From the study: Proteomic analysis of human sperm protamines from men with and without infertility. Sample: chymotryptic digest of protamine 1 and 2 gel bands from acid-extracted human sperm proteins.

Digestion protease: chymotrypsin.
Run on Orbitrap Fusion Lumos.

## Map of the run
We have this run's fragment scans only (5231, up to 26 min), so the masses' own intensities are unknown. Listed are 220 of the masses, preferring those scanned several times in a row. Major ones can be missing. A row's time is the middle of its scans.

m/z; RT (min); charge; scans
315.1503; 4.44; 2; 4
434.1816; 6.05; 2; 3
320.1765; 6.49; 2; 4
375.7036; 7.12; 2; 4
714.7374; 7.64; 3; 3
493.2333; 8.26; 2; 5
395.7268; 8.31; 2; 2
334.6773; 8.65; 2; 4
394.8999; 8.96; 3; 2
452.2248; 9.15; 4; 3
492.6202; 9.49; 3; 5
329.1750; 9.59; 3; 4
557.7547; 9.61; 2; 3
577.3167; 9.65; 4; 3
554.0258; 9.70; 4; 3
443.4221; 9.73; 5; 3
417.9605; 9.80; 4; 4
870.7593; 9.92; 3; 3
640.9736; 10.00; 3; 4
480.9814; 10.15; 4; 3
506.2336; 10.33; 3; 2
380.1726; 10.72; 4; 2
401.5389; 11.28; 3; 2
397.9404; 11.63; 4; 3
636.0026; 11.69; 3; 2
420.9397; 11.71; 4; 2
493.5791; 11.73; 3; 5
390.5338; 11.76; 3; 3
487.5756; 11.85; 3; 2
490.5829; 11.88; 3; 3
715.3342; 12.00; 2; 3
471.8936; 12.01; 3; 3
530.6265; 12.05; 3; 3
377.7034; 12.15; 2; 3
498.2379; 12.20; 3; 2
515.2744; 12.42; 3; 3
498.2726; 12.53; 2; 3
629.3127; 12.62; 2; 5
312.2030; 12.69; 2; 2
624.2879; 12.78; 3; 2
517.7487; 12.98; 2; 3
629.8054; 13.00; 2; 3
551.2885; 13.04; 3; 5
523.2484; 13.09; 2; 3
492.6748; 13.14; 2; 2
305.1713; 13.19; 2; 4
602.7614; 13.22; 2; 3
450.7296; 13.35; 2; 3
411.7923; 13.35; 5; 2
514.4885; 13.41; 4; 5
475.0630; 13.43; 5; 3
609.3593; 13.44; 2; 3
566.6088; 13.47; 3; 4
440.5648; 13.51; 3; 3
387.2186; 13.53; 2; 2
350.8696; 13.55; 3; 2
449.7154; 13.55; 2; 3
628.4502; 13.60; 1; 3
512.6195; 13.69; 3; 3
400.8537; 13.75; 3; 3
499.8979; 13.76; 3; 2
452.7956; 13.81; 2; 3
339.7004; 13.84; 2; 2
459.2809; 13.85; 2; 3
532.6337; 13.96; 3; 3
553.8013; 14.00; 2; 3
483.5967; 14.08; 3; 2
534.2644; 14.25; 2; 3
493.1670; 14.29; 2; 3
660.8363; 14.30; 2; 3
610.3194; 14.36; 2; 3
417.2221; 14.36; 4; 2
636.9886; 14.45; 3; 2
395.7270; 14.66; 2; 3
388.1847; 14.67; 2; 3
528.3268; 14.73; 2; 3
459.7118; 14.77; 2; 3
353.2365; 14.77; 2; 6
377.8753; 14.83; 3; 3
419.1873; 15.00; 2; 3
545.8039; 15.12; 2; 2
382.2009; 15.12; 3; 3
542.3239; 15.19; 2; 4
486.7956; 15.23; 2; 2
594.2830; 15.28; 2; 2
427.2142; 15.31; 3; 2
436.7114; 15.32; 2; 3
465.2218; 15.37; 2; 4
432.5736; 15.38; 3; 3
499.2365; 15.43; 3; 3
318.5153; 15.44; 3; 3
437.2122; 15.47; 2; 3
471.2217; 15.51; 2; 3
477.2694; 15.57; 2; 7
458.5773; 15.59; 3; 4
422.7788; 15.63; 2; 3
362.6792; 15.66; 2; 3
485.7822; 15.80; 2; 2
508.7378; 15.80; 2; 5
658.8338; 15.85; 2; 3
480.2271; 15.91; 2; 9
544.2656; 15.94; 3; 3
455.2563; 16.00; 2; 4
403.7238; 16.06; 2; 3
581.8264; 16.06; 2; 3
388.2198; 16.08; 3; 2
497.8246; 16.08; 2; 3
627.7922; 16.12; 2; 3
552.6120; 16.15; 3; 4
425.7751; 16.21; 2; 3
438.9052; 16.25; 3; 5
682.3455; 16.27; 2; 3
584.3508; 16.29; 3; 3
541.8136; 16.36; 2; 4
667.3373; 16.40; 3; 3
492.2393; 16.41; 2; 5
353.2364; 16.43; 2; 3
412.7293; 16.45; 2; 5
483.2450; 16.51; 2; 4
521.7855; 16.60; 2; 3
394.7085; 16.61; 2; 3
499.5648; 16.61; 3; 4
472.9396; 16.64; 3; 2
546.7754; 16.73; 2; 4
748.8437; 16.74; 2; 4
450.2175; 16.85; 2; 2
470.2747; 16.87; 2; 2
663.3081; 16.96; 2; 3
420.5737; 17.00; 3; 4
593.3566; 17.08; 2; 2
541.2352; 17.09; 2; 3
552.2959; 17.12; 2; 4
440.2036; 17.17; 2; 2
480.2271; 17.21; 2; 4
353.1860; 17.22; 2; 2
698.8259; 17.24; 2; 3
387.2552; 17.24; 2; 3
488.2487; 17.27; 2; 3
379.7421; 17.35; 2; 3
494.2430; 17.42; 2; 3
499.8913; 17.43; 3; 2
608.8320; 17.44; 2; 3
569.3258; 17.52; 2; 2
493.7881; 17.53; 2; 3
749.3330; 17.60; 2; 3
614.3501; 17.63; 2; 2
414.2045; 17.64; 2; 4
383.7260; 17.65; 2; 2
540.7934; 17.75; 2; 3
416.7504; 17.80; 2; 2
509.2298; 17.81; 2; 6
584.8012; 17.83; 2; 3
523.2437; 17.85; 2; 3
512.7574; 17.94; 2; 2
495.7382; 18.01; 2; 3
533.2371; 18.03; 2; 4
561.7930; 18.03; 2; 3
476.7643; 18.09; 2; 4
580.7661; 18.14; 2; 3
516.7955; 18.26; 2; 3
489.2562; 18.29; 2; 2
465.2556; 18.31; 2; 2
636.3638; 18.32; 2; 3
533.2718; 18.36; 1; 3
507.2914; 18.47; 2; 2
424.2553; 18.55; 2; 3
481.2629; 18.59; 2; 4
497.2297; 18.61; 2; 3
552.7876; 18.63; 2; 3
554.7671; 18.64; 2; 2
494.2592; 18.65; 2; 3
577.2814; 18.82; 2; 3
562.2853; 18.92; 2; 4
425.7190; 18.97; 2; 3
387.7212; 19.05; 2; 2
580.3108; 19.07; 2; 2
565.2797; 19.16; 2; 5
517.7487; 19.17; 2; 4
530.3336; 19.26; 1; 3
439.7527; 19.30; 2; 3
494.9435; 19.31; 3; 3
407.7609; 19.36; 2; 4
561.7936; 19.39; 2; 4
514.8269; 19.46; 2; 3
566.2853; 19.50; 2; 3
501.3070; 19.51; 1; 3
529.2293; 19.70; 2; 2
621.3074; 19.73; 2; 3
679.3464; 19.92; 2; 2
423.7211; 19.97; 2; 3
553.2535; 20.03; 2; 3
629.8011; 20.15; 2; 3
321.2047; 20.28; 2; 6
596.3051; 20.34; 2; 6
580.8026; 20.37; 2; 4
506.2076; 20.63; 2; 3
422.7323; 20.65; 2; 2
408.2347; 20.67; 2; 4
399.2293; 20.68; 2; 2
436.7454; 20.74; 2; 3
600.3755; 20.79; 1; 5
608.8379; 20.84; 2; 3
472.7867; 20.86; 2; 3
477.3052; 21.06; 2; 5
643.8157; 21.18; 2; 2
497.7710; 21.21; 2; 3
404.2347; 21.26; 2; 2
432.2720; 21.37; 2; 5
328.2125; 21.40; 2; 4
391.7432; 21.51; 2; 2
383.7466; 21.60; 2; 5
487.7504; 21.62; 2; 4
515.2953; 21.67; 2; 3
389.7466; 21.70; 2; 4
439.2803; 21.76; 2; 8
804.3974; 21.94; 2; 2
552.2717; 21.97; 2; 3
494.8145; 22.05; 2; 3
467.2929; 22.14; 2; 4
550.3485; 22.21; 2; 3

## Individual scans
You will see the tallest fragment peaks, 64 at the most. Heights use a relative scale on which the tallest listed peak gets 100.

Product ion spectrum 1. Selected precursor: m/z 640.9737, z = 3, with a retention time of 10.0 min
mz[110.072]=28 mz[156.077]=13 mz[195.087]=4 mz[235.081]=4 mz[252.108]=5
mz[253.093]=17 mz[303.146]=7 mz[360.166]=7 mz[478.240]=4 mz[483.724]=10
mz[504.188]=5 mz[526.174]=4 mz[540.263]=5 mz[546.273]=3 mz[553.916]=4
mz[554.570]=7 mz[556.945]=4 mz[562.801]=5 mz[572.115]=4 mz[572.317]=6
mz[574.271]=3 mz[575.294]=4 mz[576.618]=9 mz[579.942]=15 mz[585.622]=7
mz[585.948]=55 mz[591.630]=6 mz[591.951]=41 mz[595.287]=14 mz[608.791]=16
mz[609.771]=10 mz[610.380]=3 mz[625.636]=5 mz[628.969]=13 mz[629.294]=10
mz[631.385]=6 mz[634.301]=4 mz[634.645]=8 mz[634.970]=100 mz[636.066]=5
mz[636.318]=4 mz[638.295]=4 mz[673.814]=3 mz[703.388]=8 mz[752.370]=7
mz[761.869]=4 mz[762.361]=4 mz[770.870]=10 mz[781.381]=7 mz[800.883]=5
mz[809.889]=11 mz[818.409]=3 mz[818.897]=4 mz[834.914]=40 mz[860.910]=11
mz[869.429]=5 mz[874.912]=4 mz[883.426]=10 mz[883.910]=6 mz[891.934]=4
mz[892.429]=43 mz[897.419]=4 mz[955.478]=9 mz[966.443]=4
Match: HN[Deamidated]KQEGRDHDKSKGHF, 95%
Source protein: Semenogelin-1 (SEMG1, P04279)
Fragment matches: y2 = 303.146, y3 = 360.166, y5 = 575.294, y6 = 703.388, y7 = 818.409, y8 = 955.478, y8^2+ = 478.240, y13^2+ = 770.870, y14^2+ = 834.914, y14^3+ = 556.945, y15^2+ = 892.429, y15^3+ = 595.287, b2 = 253.093, b5 = 638.295, b8 = 966.443, b8^2+ = 483.724, b10^2+ = 609.771, b11^2+ = 673.814, b13^2+ = 781.381, b14^2+ = 809.889, y13-H2O^2+ = 761.869, y13-NH3^2+ = 762.361, y15-H2O^2+ = 883.426, y15-NH3^2+ = 883.910, b2-H2O = 235.081, b14-H2O^2+ = 800.883, precursor-H2O^3+ = 634.970, internal GH = 195.087, H immonium = 110.072

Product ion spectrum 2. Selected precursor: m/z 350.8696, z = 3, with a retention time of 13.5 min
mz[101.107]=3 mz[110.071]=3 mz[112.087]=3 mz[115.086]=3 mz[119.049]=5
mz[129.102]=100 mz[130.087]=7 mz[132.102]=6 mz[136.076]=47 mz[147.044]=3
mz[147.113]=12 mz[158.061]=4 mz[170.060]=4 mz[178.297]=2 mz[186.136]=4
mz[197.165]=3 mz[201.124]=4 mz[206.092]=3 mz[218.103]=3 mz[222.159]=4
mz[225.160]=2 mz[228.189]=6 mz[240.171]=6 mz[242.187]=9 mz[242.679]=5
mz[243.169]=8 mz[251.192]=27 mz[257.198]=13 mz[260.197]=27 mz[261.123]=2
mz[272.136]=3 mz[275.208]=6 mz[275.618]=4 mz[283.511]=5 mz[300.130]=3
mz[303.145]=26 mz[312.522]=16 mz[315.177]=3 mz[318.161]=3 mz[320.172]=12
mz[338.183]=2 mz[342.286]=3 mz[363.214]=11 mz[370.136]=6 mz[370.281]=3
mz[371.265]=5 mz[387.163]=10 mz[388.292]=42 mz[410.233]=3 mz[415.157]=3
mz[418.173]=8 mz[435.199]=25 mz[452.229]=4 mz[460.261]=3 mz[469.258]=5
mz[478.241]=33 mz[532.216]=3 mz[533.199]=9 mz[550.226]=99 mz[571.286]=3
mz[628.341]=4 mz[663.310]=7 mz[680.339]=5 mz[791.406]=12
Match: YRDDLKKL, 99%
Source protein: Protein S100-A8 (S100A8, P05109)
Fragment matches: y1 = 132.102, y2 = 260.197, y3 = 388.292, y4^2+ = 251.192, b2 = 320.172, b3 = 435.199, b3^2+ = 218.103, b4 = 550.226, b4^2+ = 275.618, b5 = 663.310, b6 = 791.406, y2-H2O = 242.187, y2-NH3 = 243.169, y3-H2O = 370.281, y3-NH3 = 371.265, y3-NH3^2+ = 186.136, y4-NH3^2+ = 242.679, b2-NH3 = 303.145, b3-NH3 = 418.173, b4-H2O = 532.216, b4-NH3 = 533.199, internal KK = 257.198, internal RD = 272.136, internal RDD = 387.163, K immonium = 101.107, R-NH3 immonium = 112.087, Y immonium = 136.076

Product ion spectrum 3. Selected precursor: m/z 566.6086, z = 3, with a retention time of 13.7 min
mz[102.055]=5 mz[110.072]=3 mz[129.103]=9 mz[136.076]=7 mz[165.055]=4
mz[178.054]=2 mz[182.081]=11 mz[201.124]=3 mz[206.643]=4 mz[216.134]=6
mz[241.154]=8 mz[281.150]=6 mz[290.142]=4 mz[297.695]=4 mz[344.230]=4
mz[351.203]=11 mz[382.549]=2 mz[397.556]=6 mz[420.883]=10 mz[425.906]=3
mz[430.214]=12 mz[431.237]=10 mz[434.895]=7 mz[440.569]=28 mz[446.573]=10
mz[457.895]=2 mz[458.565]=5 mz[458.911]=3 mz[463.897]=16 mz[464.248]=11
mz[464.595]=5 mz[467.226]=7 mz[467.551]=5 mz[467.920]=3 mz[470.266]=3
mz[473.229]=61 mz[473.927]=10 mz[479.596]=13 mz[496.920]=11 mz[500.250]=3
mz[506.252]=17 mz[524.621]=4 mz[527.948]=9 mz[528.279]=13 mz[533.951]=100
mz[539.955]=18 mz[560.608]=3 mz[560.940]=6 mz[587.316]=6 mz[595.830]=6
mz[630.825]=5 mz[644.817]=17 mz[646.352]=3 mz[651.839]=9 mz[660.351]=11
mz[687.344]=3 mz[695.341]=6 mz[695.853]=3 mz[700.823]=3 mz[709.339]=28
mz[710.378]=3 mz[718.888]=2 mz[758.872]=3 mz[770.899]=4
Match: RVRS[Phospho]LSERSHEVY, 95%
Source protein: Protamine-2 (PRM2, P04554)
Fragment matches: y1 = 182.081, y2 = 281.150, b3^2+ = 206.643, b4^2+ = 290.142, b10^2+ = 644.817, b11^2+ = 709.339, b12^2+ = 758.872, b4-H3PO4^2+ = 241.154, b5-H3PO4^2+ = 297.695, b10-H3PO4^2+ = 595.830, b11-H3PO4^2+ = 660.351, b11-NH3^2+ = 700.823, precursor-H3PO4^3+ = 533.951, precursor-H2O^3+ = 560.608, E immonium = 102.055, H immonium = 110.072, Y immonium = 136.076, precursor-H2O^3+ M+1 = 560.940

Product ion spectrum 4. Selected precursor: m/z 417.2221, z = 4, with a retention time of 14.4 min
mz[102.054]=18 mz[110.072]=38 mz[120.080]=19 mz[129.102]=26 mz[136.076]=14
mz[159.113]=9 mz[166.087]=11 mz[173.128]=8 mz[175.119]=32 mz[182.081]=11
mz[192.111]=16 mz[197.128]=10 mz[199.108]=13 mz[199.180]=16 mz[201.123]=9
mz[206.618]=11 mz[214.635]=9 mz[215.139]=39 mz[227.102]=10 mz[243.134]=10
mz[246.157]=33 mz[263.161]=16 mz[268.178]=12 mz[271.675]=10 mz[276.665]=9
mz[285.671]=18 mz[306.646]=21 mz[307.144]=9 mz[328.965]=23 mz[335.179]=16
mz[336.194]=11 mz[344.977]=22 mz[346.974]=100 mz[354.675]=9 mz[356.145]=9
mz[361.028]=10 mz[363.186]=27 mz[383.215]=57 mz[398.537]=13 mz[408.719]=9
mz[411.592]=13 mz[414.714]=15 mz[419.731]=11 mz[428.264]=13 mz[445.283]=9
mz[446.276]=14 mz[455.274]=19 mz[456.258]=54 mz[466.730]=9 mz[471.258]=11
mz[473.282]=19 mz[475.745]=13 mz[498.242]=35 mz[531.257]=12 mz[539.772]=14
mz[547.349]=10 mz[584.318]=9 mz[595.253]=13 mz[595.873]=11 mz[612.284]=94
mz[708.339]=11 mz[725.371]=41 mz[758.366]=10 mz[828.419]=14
Match: KRTSPEELLNDHAR, 99%
Source protein: Sperm protein associated with the nucleus on the X chromosome B1 (SPANXB1, Q9NS25) (or a close relative)
Fragment matches: y1 = 175.119, y2 = 246.157, y3 = 383.215, y3^2+ = 192.111, y4 = 498.242, y5 = 612.284, y5^2+ = 306.646, y6 = 725.371, y6^2+ = 363.186, y7^2+ = 419.731, y10^3+ = 398.537, b4 = 473.282, b5^2+ = 285.671, b7 = 828.419, b7^2+ = 414.714, b8^2+ = 471.258, y5-NH3 = 595.253, y6-NH3 = 708.339, y6-NH3^2+ = 354.675, y8-NH3^2+ = 475.745, y9-H2O^2+ = 539.772, b2-NH3 = 268.178, b4-H2O = 455.274, b4-NH3 = 456.258, b5-H2O^2+ = 276.665, internal PE-CO = 199.108, internal EL-CO = 215.139, internal PE = 227.102, internal EL = 243.134, internal PEE = 356.145, E immonium = 102.054, H immonium = 110.072

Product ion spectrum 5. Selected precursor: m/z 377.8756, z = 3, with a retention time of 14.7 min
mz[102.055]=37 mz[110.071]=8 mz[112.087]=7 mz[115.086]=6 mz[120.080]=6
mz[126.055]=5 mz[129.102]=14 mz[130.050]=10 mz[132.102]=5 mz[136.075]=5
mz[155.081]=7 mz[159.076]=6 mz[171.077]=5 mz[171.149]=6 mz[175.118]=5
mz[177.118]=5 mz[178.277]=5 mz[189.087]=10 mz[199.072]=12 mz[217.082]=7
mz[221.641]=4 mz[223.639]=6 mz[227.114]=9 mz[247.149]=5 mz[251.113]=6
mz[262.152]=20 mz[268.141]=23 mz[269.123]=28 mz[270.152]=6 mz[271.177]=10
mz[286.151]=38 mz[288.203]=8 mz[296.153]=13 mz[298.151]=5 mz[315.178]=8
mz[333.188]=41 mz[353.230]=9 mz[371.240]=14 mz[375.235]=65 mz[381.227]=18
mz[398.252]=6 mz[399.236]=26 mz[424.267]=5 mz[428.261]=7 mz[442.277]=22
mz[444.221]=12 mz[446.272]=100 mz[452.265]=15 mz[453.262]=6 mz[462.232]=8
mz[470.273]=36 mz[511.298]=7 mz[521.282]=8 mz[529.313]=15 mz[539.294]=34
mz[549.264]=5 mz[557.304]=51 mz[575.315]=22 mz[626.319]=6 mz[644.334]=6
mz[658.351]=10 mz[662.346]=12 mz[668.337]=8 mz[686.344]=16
Match: ERIASEASRL, 99%
Source protein: Histone H2B type 1-A (H2BC1, Q96A08) (or a close relative)
Fragment matches: y1 = 132.102, y2 = 288.203, y3 = 375.235, y4 = 446.272, y4^2+ = 223.639, y5 = 575.315, y6 = 662.346, b2 = 286.151, b3 = 399.236, b4 = 470.273, b5 = 557.304, b6 = 686.344, y2-NH3 = 271.177, y4-H2O = 428.261, y6-H2O = 644.334, b2-H2O = 268.141, b2-NH3 = 269.123, b3-H2O = 381.227, b4-H2O = 452.265, b5-H2O = 539.294, b5-H2O^2+ = 270.152, b6-H2O = 668.337, a1 = 102.055, a3 = 371.240, a4 = 442.277, a5 = 529.313, a6 = 658.351, internal AS = 159.076, internal SE-CO = 189.087, internal SE-H2O = 199.072, internal SE = 217.082, internal ASR = 315.178, internal EASR = 444.221, R-NH3 immonium = 112.087

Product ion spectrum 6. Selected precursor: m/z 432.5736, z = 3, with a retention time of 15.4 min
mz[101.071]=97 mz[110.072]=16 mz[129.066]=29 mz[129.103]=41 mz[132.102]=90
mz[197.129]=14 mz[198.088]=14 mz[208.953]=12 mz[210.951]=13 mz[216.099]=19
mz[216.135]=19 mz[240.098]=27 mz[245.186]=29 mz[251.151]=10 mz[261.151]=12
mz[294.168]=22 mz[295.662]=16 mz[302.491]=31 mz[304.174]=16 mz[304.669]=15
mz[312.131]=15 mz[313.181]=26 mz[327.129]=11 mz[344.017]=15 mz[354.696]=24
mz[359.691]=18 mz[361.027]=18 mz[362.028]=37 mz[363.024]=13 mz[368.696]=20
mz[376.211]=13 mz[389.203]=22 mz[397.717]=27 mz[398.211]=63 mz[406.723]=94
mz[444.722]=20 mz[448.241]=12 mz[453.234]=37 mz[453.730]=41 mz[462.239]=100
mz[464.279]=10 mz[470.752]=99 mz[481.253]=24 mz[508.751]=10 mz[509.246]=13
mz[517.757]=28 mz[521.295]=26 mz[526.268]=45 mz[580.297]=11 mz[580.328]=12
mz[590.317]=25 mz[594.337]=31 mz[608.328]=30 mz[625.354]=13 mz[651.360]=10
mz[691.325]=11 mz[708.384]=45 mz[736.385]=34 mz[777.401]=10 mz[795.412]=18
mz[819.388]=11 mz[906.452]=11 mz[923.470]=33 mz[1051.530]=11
Match: SKQHLGGSQQLL, 99%
Source protein: Semenogelin-2 (SEMG2, Q02383)
Fragment matches: y1 = 132.102, y2 = 245.186, b2 = 216.135, b4 = 481.253, b5 = 594.337, b6 = 651.360, b7 = 708.384, b7^2+ = 354.696, b8 = 795.412, b8^2+ = 398.211, b9 = 923.470, b9^2+ = 462.239, b10 = 1051.530, b10^2+ = 526.268, b8-H2O = 777.401, b8-H2O^2+ = 389.203, b9-NH3 = 906.452, b9-H2O^2+ = 453.234, b9-NH3^2+ = 453.730, b10-NH3^2+ = 517.757, internal SQ-H2O = 198.088, internal SQ = 216.099, internal HL = 251.151, Q immonium = 101.071, H immonium = 110.072

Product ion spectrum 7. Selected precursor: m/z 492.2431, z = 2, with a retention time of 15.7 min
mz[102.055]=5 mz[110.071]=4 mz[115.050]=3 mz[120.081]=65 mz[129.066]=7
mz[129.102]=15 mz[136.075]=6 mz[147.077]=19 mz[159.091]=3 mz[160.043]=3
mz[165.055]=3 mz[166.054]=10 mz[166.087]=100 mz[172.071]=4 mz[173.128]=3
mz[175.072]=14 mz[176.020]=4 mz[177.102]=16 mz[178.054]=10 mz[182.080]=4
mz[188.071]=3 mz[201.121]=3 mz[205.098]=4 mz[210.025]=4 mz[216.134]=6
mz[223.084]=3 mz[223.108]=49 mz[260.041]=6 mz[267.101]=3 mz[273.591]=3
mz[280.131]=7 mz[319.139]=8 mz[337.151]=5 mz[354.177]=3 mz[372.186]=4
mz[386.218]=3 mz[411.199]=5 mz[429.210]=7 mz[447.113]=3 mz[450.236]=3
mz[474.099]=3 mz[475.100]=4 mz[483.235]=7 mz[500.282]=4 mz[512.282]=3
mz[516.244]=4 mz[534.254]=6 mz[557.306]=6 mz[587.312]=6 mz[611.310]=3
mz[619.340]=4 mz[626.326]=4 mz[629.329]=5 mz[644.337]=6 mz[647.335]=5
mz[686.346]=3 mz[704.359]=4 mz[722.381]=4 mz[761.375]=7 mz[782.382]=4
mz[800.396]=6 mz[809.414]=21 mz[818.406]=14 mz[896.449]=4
Match: SSSKGSLGGGF, 99%
Source protein: Keratin, type I cytoskeletal 10 (KRT10, P13645) (or a close relative), a common contaminant
Fragment matches: y1 = 166.087, y2 = 223.108, y3 = 280.131, y4 = 337.151, y5 = 450.236, y8 = 722.381, y9 = 809.414, y10 = 896.449, b2 = 175.072, b6 = 534.254, b7 = 647.335, b8 = 704.359, b9 = 761.375, b10 = 818.406, y2-H2O = 205.098, y4-H2O = 319.139, b4-H2O = 372.186, b5-H2O = 429.210, b6-H2O = 516.244, b7-H2O = 629.329, b8-H2O = 686.346, b10-H2O = 800.396, a2 = 147.077, a7 = 619.340, precursor-H2O^2+ = 483.235, internal GG = 115.050, internal GGG = 172.071, internal SK = 216.134, F immonium = 120.081

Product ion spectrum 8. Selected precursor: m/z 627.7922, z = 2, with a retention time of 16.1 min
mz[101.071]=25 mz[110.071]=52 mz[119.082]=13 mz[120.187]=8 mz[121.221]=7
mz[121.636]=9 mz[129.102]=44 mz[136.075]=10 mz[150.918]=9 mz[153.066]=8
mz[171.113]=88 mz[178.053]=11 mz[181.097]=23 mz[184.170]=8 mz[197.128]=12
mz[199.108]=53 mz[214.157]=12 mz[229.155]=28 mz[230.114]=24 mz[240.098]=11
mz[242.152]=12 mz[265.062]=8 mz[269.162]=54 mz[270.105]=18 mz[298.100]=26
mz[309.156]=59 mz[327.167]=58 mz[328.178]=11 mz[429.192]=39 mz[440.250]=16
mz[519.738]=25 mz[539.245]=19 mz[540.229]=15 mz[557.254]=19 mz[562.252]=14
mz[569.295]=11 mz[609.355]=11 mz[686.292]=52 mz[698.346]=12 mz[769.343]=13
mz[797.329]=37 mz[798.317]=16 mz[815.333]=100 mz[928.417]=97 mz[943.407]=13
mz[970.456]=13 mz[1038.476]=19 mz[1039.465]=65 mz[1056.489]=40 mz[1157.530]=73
Match: PTQLEEQC[Carbamidomethyl]HI, 99%
Source protein: Beta-lactoglobulin (LGB, P02754, Bos taurus), a common contaminant
Fragment matches: y2 = 269.162, y3 = 429.192, y4 = 557.254, y5 = 686.292, y6 = 815.333, y7 = 928.417, y8 = 1056.489, y9 = 1157.530, b2 = 199.108, b3 = 327.167, b4 = 440.250, b5 = 569.295, b6 = 698.346, b9^2+ = 562.252, y4-H2O = 539.245, y4-NH3 = 540.229, y6-H2O = 797.329, y6-NH3 = 798.317, y8-H2O = 1038.476, y8-NH3 = 1039.465, y8-H2O^2+ = 519.738, b2-H2O = 181.097, b3-H2O = 309.156, a2 = 171.113, internal QL-CO = 214.157, internal TQ = 230.114, internal QL = 242.152, internal C[Carbamidomethyl]H-CO = 270.105, internal C[Carbamidomethyl]H = 298.100, Q immonium = 101.071, H immonium = 110.071

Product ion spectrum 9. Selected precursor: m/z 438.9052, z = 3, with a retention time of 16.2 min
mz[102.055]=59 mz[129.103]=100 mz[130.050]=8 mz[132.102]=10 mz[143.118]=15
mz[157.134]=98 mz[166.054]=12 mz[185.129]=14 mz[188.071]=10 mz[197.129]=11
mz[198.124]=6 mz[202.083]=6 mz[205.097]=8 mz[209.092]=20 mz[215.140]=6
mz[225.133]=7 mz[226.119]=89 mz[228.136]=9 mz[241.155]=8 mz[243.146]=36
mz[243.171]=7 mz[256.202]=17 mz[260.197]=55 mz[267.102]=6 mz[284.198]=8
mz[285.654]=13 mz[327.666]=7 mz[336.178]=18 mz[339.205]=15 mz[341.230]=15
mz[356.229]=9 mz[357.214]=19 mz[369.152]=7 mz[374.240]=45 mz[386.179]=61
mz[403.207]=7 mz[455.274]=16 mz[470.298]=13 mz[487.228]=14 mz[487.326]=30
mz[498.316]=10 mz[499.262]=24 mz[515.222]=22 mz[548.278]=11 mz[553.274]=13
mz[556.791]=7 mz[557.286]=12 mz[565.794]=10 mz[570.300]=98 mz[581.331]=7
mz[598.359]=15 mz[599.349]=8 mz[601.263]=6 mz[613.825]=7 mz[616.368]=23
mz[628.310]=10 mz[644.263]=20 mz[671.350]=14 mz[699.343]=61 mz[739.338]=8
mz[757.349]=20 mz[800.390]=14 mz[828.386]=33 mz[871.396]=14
Match: AIRNDEELNKL, 99%
Source protein: Histone H2A type 1-A (H2AC1, Q96QV6) (or a close relative)
Fragment matches: y1 = 132.102, y2 = 260.197, y3 = 374.240, y4 = 487.326, y5 = 616.368, y9^2+ = 565.794, b2 = 185.129, b3 = 341.230, b4 = 455.274, b5 = 570.300, b5^2+ = 285.654, b6 = 699.343, b7 = 828.386, y2-NH3 = 243.171, y3-H2O = 356.229, y3-NH3 = 357.214, y4-NH3 = 470.298, y5-H2O = 598.359, y9-H2O^2+ = 556.791, y9-NH3^2+ = 557.286, y10-NH3^2+ = 613.825, b5-NH3 = 553.274, a2 = 157.134, a6 = 671.350, a7 = 800.390, internal LN = 228.136, internal NK = 243.146, internal RND = 386.179, internal IRND = 499.262, internal RNDE = 515.222, E immonium = 102.055

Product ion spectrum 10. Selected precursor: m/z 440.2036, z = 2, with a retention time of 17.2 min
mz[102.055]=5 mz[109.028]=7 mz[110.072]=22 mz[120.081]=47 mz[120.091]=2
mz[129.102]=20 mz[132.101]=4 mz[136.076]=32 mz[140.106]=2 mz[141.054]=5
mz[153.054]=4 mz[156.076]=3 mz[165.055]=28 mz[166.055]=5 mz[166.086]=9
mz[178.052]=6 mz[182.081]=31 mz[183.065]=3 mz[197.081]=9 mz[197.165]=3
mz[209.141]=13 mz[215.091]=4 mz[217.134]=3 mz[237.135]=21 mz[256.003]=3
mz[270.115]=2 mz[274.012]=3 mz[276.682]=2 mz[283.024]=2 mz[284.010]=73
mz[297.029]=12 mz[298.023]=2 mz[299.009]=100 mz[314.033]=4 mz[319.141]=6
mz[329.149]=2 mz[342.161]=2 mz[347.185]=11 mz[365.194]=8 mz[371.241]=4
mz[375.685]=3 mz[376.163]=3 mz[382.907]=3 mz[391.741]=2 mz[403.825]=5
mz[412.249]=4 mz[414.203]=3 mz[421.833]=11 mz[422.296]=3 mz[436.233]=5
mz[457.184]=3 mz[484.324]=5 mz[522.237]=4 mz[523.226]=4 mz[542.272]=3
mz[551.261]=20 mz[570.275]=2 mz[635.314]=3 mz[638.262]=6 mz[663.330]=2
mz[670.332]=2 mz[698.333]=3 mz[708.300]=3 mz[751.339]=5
Match: HVQADFY, 99%
Source protein: Cilia- and flagella-associated protein 90 (CFAP90, A4QMS7)
Fragment matches: y1 = 182.081, y2 = 329.149, b2 = 237.135, b3 = 365.194, b4 = 436.233, b5 = 551.261, b6 = 698.333, b3-H2O = 347.185, a2 = 209.141, a6 = 670.332, internal VQAD = 414.203, H immonium = 110.072, F immonium = 120.081, Y immonium = 136.076

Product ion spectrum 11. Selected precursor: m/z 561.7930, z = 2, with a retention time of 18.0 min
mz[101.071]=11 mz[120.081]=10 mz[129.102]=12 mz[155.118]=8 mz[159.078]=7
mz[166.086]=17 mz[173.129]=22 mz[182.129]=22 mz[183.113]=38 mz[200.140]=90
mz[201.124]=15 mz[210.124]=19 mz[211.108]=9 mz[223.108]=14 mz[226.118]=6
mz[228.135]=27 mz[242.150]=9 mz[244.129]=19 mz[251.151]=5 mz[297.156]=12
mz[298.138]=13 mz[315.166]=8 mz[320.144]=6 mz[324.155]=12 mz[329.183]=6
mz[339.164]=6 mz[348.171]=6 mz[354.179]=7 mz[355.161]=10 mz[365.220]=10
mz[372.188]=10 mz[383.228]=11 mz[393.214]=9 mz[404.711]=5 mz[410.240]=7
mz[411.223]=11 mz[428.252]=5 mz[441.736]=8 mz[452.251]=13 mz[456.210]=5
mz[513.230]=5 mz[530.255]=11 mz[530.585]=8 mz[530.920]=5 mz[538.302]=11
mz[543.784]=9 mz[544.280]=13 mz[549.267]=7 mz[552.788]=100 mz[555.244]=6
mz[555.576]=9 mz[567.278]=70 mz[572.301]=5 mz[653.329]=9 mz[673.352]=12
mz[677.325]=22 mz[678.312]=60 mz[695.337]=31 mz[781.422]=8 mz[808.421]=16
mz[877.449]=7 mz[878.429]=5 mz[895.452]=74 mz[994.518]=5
Match: QVSLQDKTGF, 99%
Source protein: Chymotrypsinogen A (P00766, Bos taurus) (or a close relative), a common contaminant
Fragment matches: y1 = 166.086, y2 = 223.108, y3 = 324.155, y4 = 452.251, y5 = 567.278, y6 = 695.337, y6^2+ = 348.171, y7 = 808.421, y7^2+ = 404.711, y8 = 895.452, y9 = 994.518, b2 = 228.135, b3 = 315.166, b4 = 428.252, y5-H2O = 549.267, y6-H2O = 677.325, y6-NH3 = 678.312, y6-H2O^2+ = 339.164, y8-H2O = 877.449, y8-NH3 = 878.429, b2-H2O = 210.124, b2-NH3 = 211.108, b3-H2O = 297.156, b3-NH3 = 298.138, b4-H2O = 410.240, b4-NH3 = 411.223, b5-H2O = 538.302, b6-H2O = 653.329, b7-H2O = 781.422, b8-H2O^2+ = 441.736, a1 = 101.071, a2 = 200.140, precursor-H2O^2+ = 552.788, internal TG = 159.078, internal SL-CO = 173.129, internal SL-H2O = 183.113, internal SL = 201.124, internal LQ = 242.150, internal DK = 244.129, internal SLQ = 329.183, internal QDK = 372.188, F immonium = 120.081

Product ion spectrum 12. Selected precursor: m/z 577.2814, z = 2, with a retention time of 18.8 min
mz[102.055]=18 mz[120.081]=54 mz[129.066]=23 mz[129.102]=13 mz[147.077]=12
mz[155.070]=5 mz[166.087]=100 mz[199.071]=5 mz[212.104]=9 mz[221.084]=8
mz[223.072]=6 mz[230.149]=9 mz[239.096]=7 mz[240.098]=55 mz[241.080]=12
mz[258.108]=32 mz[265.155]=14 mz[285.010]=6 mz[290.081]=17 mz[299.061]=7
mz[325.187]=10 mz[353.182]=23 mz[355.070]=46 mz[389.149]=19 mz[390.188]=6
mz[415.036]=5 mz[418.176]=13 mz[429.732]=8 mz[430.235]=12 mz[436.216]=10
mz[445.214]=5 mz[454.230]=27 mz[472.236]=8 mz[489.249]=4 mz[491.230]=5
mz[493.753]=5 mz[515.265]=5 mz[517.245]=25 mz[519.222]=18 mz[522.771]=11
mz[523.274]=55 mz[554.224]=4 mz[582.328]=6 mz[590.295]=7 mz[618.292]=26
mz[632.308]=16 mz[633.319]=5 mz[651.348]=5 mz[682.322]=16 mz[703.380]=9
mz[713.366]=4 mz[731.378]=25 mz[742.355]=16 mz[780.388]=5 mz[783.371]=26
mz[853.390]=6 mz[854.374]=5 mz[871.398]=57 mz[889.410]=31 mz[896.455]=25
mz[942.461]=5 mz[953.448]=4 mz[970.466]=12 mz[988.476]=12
Match: EQLTKC[Carbamidomethyl]EVF, 99%
Source protein: Alpha-lactalbumin (LALBA, P00711, Bos taurus), a common contaminant
Fragment matches: y1 = 166.087, y2 = 265.155, y4 = 554.224, y5 = 682.322, y6 = 783.371, y7 = 896.455, b2 = 258.108, b4 = 472.236, b7 = 889.410, b8 = 988.476, b2-H2O = 240.098, b2-NH3 = 241.080, b3-H2O = 353.182, b4-H2O = 454.230, b5-H2O = 582.328, b6-H2O = 742.355, b7-H2O = 871.398, b8-H2O = 970.466, a1 = 102.055, internal TK = 230.149, internal C[Carbamidomethyl]E = 290.081, internal C[Carbamidomethyl]EV = 389.149, internal KC[Carbamidomethyl]E = 418.176, internal KC[Carbamidomethyl]EV = 517.245, internal TKC[Carbamidomethyl]E = 519.222, F immonium = 120.081

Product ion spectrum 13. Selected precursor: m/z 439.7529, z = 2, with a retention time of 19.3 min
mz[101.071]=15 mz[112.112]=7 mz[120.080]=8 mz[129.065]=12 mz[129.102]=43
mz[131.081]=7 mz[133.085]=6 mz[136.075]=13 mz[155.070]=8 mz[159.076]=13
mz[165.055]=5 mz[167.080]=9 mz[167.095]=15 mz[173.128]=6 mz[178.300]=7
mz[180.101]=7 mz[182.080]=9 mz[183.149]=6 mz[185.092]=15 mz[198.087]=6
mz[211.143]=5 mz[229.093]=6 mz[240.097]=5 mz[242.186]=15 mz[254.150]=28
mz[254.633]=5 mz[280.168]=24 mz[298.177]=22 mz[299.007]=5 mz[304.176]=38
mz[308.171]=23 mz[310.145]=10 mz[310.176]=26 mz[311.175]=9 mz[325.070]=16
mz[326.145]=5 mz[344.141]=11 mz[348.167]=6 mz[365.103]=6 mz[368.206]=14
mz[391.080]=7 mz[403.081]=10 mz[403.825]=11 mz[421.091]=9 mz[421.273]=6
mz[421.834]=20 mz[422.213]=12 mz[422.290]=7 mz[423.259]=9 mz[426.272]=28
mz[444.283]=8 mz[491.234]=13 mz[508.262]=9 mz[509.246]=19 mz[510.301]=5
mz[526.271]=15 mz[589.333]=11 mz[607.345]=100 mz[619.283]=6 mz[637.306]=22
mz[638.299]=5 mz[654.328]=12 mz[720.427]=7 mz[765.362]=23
Match: ASIPSIKY, 99%
Source protein: Phosphoglycerate kinase 2 (PGK2, P07205)
Fragment matches: y1 = 182.080, y2 = 310.176, y3 = 423.259, y5 = 607.345, y5^2+ = 304.176, y6 = 720.427, b2 = 159.076, y5-H2O = 589.333, b3-H2O = 254.150, a2 = 131.081, internal SIP = 298.177, internal PSIK = 426.272, Y immonium = 136.075

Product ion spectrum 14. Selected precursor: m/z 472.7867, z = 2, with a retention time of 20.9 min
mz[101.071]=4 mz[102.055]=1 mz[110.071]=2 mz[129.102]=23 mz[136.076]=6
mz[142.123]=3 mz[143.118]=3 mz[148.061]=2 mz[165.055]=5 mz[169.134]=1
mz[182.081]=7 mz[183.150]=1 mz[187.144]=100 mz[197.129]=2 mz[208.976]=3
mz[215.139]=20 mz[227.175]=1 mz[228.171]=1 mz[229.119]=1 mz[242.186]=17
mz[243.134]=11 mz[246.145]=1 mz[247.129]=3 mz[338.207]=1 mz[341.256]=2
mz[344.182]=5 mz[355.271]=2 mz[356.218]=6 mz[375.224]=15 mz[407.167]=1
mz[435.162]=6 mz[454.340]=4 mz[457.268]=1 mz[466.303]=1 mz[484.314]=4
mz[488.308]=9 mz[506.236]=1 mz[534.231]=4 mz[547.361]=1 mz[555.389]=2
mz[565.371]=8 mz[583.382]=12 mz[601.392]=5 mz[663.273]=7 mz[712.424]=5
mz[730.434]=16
Match: TIEILKVE, 99%
Source protein: Prolactin-inducible protein (PIP, P12273)
Fragment matches: y1 = 148.061, y2 = 247.129, y3 = 375.224, y4 = 488.308, y5 = 601.392, y6 = 730.434, b2 = 215.139, b3 = 344.182, b4 = 457.268, y2-H2O = 229.119, y5-H2O = 583.382, y6-H2O = 712.424, b2-H2O = 197.129, a2 = 187.144, internal IL = 227.175, internal KV = 228.171, internal LK = 242.186, internal IE = 243.134, internal IEI-H2O = 338.207, internal LKV = 341.256, internal ILK = 355.271, internal IEI = 356.218, internal ILKV = 454.340, internal EILK = 484.314, E immonium = 102.055

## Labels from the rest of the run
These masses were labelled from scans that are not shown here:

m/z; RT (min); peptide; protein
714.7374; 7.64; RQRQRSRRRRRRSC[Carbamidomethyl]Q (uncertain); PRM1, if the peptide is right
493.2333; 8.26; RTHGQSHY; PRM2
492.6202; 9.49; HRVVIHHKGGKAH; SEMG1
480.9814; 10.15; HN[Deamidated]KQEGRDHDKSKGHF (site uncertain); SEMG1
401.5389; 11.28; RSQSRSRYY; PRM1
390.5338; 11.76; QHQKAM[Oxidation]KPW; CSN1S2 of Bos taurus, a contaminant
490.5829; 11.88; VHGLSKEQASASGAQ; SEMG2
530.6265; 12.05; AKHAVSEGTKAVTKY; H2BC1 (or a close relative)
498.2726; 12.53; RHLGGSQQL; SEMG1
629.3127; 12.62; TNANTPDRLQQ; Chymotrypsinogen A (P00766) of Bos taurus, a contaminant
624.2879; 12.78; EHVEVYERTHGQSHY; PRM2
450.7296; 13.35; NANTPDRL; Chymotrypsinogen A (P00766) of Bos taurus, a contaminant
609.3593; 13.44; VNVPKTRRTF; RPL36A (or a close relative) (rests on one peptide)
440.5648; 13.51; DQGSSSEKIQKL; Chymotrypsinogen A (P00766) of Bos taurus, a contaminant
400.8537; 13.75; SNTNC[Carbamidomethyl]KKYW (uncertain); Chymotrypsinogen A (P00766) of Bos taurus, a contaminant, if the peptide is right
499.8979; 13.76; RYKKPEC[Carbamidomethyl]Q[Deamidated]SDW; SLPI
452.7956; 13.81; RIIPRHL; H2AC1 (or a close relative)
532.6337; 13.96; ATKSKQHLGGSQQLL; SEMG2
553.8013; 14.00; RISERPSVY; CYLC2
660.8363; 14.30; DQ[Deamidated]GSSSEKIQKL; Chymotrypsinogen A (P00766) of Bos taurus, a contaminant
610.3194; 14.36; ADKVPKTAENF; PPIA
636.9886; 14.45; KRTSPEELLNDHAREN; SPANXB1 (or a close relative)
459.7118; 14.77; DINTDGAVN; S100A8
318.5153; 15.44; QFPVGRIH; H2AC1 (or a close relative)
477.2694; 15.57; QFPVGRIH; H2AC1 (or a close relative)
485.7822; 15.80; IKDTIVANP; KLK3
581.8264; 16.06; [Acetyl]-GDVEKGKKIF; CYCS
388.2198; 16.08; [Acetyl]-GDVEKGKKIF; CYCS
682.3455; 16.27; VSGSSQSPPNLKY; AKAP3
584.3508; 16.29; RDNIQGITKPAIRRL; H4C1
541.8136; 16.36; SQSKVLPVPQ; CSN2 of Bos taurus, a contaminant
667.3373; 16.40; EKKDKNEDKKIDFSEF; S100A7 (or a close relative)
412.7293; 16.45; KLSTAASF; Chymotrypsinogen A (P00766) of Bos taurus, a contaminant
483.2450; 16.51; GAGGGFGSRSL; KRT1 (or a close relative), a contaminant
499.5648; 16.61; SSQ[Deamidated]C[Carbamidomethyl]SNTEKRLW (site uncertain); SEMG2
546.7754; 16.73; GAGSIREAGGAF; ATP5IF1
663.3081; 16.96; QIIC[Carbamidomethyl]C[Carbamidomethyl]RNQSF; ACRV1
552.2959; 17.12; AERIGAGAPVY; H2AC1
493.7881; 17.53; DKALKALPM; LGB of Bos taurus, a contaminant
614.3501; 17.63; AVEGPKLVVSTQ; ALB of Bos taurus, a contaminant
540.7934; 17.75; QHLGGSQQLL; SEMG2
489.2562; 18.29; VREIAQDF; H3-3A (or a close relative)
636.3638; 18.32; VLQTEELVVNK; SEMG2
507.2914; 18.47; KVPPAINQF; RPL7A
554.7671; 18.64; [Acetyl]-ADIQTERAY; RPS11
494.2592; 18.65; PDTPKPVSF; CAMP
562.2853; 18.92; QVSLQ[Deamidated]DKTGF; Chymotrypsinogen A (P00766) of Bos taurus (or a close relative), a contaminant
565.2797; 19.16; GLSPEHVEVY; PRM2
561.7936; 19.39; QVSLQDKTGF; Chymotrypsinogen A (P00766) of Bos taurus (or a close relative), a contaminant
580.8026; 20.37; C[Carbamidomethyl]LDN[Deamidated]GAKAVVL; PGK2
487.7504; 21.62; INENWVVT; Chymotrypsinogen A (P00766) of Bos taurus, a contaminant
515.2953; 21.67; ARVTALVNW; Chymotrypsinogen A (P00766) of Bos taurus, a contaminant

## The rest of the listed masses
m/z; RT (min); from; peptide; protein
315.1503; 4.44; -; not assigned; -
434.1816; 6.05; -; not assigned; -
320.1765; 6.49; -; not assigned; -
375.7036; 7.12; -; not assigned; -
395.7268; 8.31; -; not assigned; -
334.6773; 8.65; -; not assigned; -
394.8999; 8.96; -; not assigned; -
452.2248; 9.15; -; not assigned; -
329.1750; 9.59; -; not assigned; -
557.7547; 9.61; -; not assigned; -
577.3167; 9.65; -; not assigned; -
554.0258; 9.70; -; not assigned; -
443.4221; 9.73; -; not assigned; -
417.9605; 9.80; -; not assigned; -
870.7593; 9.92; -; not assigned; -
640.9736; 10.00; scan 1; HN[Deamidated]KQEGRDHDKSKGHF; SEMG1
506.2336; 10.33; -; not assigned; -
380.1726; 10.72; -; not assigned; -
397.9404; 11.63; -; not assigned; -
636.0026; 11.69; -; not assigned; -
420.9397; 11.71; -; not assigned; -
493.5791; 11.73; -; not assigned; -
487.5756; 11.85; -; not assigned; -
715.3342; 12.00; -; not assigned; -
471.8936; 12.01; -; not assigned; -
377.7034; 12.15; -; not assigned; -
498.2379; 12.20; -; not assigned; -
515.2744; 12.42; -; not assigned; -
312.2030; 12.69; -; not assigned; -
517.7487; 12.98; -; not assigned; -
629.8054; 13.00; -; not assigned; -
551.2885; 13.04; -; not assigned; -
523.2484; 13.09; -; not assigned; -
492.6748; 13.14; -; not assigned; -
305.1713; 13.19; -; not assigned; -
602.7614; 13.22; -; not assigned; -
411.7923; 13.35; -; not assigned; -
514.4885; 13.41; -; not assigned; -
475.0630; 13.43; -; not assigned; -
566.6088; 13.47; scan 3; RVRS[Phospho]LSERSHEVY; PRM2
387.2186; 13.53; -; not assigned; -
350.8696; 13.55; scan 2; YRDDLKKL; S100A8
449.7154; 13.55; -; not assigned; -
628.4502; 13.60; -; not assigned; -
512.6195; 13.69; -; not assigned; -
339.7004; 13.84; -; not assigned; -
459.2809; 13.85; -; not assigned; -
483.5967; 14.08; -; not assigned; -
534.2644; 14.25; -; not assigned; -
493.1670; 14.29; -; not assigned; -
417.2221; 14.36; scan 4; KRTSPEELLNDHAR; SPANXB1 (or a close relative)
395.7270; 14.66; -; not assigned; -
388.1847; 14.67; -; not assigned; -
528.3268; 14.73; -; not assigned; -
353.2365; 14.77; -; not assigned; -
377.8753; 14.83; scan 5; ERIASEASRL; H2BC1 (or a close relative)
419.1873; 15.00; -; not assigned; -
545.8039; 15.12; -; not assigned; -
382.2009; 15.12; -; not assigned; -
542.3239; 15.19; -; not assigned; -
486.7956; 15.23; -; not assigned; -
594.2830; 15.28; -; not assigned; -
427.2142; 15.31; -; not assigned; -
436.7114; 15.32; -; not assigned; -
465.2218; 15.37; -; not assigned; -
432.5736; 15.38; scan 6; SKQHLGGSQQLL; SEMG2
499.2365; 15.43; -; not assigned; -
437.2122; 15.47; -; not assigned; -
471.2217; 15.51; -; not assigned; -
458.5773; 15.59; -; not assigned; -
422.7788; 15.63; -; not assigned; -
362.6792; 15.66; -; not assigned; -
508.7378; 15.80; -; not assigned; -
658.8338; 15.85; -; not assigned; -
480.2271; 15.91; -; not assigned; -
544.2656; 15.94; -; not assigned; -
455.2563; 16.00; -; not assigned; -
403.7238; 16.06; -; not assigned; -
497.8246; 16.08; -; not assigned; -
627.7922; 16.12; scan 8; PTQLEEQC[Carbamidomethyl]HI; LGB of Bos taurus, a contaminant
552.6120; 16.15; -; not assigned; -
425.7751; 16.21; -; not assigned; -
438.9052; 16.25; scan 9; AIRNDEELNKL; H2AC1 (or a close relative)
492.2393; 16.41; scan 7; SSSKGSLGGGF; KRT10 (or a close relative), a contaminant
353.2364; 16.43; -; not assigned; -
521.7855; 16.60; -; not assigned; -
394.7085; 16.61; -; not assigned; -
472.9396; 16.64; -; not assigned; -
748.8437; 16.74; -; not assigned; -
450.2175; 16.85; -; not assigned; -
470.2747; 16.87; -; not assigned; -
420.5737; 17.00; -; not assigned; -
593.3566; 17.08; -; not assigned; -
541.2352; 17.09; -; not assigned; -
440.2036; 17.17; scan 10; HVQADFY; CFAP90
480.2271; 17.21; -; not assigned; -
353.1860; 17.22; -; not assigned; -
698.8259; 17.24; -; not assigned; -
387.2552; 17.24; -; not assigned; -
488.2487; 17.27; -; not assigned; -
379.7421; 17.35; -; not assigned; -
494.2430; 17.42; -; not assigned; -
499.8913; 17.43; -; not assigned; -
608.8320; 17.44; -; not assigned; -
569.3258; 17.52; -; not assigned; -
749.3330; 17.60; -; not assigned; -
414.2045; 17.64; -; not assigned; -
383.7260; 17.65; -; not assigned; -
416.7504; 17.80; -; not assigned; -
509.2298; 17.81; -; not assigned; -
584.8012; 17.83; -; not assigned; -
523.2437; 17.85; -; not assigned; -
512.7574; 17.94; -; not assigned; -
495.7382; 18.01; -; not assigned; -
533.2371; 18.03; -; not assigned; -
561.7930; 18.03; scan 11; QVSLQDKTGF; Chymotrypsinogen A (P00766) of Bos taurus (or a close relative), a contaminant
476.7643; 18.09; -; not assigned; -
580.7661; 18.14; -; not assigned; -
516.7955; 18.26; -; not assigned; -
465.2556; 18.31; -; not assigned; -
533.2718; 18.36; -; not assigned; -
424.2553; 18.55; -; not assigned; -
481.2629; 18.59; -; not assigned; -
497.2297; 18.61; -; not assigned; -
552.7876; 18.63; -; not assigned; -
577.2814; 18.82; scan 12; EQLTKC[Carbamidomethyl]EVF; LALBA of Bos taurus, a contaminant
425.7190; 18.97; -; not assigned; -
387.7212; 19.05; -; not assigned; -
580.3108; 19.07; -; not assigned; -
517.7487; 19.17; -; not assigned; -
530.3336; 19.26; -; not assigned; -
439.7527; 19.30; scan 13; ASIPSIKY; PGK2
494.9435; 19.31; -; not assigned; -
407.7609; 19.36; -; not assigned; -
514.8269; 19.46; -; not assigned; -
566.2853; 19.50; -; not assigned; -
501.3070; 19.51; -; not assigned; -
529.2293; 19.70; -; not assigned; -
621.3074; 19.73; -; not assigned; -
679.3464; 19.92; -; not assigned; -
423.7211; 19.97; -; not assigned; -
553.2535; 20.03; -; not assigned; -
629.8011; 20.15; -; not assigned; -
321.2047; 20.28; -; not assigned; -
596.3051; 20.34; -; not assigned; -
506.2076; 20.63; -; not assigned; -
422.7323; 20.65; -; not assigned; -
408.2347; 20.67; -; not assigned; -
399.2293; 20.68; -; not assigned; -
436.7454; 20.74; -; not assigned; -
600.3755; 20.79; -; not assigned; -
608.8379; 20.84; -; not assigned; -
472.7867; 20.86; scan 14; TIEILKVE; PIP
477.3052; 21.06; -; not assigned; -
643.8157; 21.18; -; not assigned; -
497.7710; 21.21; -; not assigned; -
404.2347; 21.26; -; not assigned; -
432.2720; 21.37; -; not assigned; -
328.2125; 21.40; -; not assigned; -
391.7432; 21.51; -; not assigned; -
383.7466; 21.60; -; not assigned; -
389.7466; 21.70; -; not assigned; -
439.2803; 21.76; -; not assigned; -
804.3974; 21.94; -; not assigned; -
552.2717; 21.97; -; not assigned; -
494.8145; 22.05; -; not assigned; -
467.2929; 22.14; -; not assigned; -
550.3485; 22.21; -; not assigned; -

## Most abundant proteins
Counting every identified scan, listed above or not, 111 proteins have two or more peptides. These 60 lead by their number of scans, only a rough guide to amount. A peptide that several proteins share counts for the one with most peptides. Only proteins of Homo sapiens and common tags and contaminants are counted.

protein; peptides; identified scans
Semenogelin-1 (SEMG1, P04279); 68; 158
Semenogelin-2 (SEMG2, Q02383); 59; 133
Chymotrypsinogen A (P00766, Bos taurus), a common contaminant; 54; 101
Protamine-2 (PRM2, P04554); 25; 63
Histone H2B type 1-A (H2BC1, Q96A08); 24; 53
Histone H2A type 1-A (H2AC1, Q96QV6); 19; 44
Protein S100-A8 (S100A8, P05109); 21; 34
A-kinase anchor protein 4 (AKAP4, Q5JQC9); 18; 34
Beta-lactoglobulin (LGB, P02754, Bos taurus), a common contaminant; 17; 30
Alpha-S2-casein (CSN1S2, P02663, Bos taurus), a common contaminant; 14; 26
Keratin, type II cytoskeletal 1 (KRT1, P04264), a common contaminant; 18; 21
Keratin, type I cytoskeletal 9 (KRT9, P35527), a common contaminant; 13; 18
Keratin, type I cytoskeletal 10 (KRT10, P13645), a common contaminant; 15; 16
Cilia- and flagella-associated protein 276 (CFAP276, Q5T5A4); 8; 16
Serpin B3 (SERPINB3, P29508); 11; 15
Testis-specific H1 histone (H1-7, Q75WM6); 10; 14
Protein S100-A9 (S100A9, P06702); 12; 13
Histone H4 (H4C1, P62805); 8; 13
A-kinase anchor protein 3 (AKAP3, O75969); 7; 13
Acrosomal protein SP-10 (ACRV1, P26436); 6; 12
Sperm protein associated with the nucleus on the X chromosome B1 (SPANXB1, Q9NS25) (or a close relative); 5; 12
Alpha-lactalbumin (LALBA, P00711, Bos taurus), a common contaminant; 6; 11
Lysozyme-like protein 4 (LYZL4, Q96KX0); 7; 10
Acrosin-binding protein (ACRBP, Q8NEB7); 6; 10
Albumin (ALB, P02769, Bos taurus), a common contaminant; 8; 9
IQ domain-containing protein N (IQCN, Q9H0B3); 7; 9
Bleomycin hydrolase (BLMH, Q13867); 7; 9
Ciliary microtubule inner protein 3 (CIMIP3, X6R8D5); 5; 9
Kappa-casein (CSN3, P02668, Bos taurus), a common contaminant; 7; 8
Peptidyl-prolyl cis-trans isomerase A (PPIA, P62937); 6; 8
Sperm acrosome-associated protein 9 (SPACA9, Q96E40); 4; 8
Elongation factor 1-alpha 1 (EEF1A1, P68104) (or a close relative); 6; 7
Phosphoglycerate kinase 2 (PGK2, P07205); 5; 7
Lysozyme C (LYZ, P61626); 5; 7
Acrosin (ACR, P10323); 5; 7
Filaggrin (FLG, P20930), a common contaminant; 5; 7
Cytochrome c oxidase subunit 5B, mitochondrial (COX5B, P10606); 4; 7
Sperm protein associated with the nucleus on the X chromosome C (SPANXC, Q9NY87); 4; 7
Protein S100-A7 (S100A7, P31151) (or a close relative); 4; 7
ATPase inhibitor, mitochondrial (ATP5IF1, Q9UII2); 4; 7
Desmoplakin (DSP, P15924); 5; 6
Albumin (ALB, P02768); 5; 6
Cathelicidin antimicrobial peptide (CAMP, P49913); 5; 6
Adenosine 5'-monophosphoramidase HINT1 (HINT1, P49773); 5; 6
Cylicin-2 (CYLC2, Q14093); 5; 6
Histone H3.3 (H3-3A, P84243) (or a close relative); 4; 6
Histone H2AX (H2AX, P16104); 4; 6
Phospholipid hydroperoxide glutathione peroxidase GPX4 (GPX4, P36969); 4; 6
Calmodulin-like protein 5 (CALML5, Q9NZT1), a common contaminant; 3; 6
Large ribosomal subunit protein eL21 (RPL21, P46778); 3; 6
Cytochrome c (CYCS, P99999); 3; 6
Antileukoproteinase (SLPI, P03973); 2; 6
Annexin A2 (ANXA2, P07355); 5; 5
Small ribosomal subunit protein uS15 (RPS13, P62277); 4; 5
Cilia- and flagella-associated protein 90 (CFAP90, A4QMS7); 4; 5
Ropporin-1A (ROPN1, Q9HAT0); 4; 5
Isoform 3 of Calcium-binding tyrosine phosphorylation-regulated protein (CABYR, O75952-3) (or a close relative); 4; 5
Prolactin-inducible protein (PIP, P12273); 3; 5
High mobility group protein B4 (HMGB4, Q8WW32); 3; 5
Small ribosomal subunit protein uS17 (RPS11, P62280); 3; 5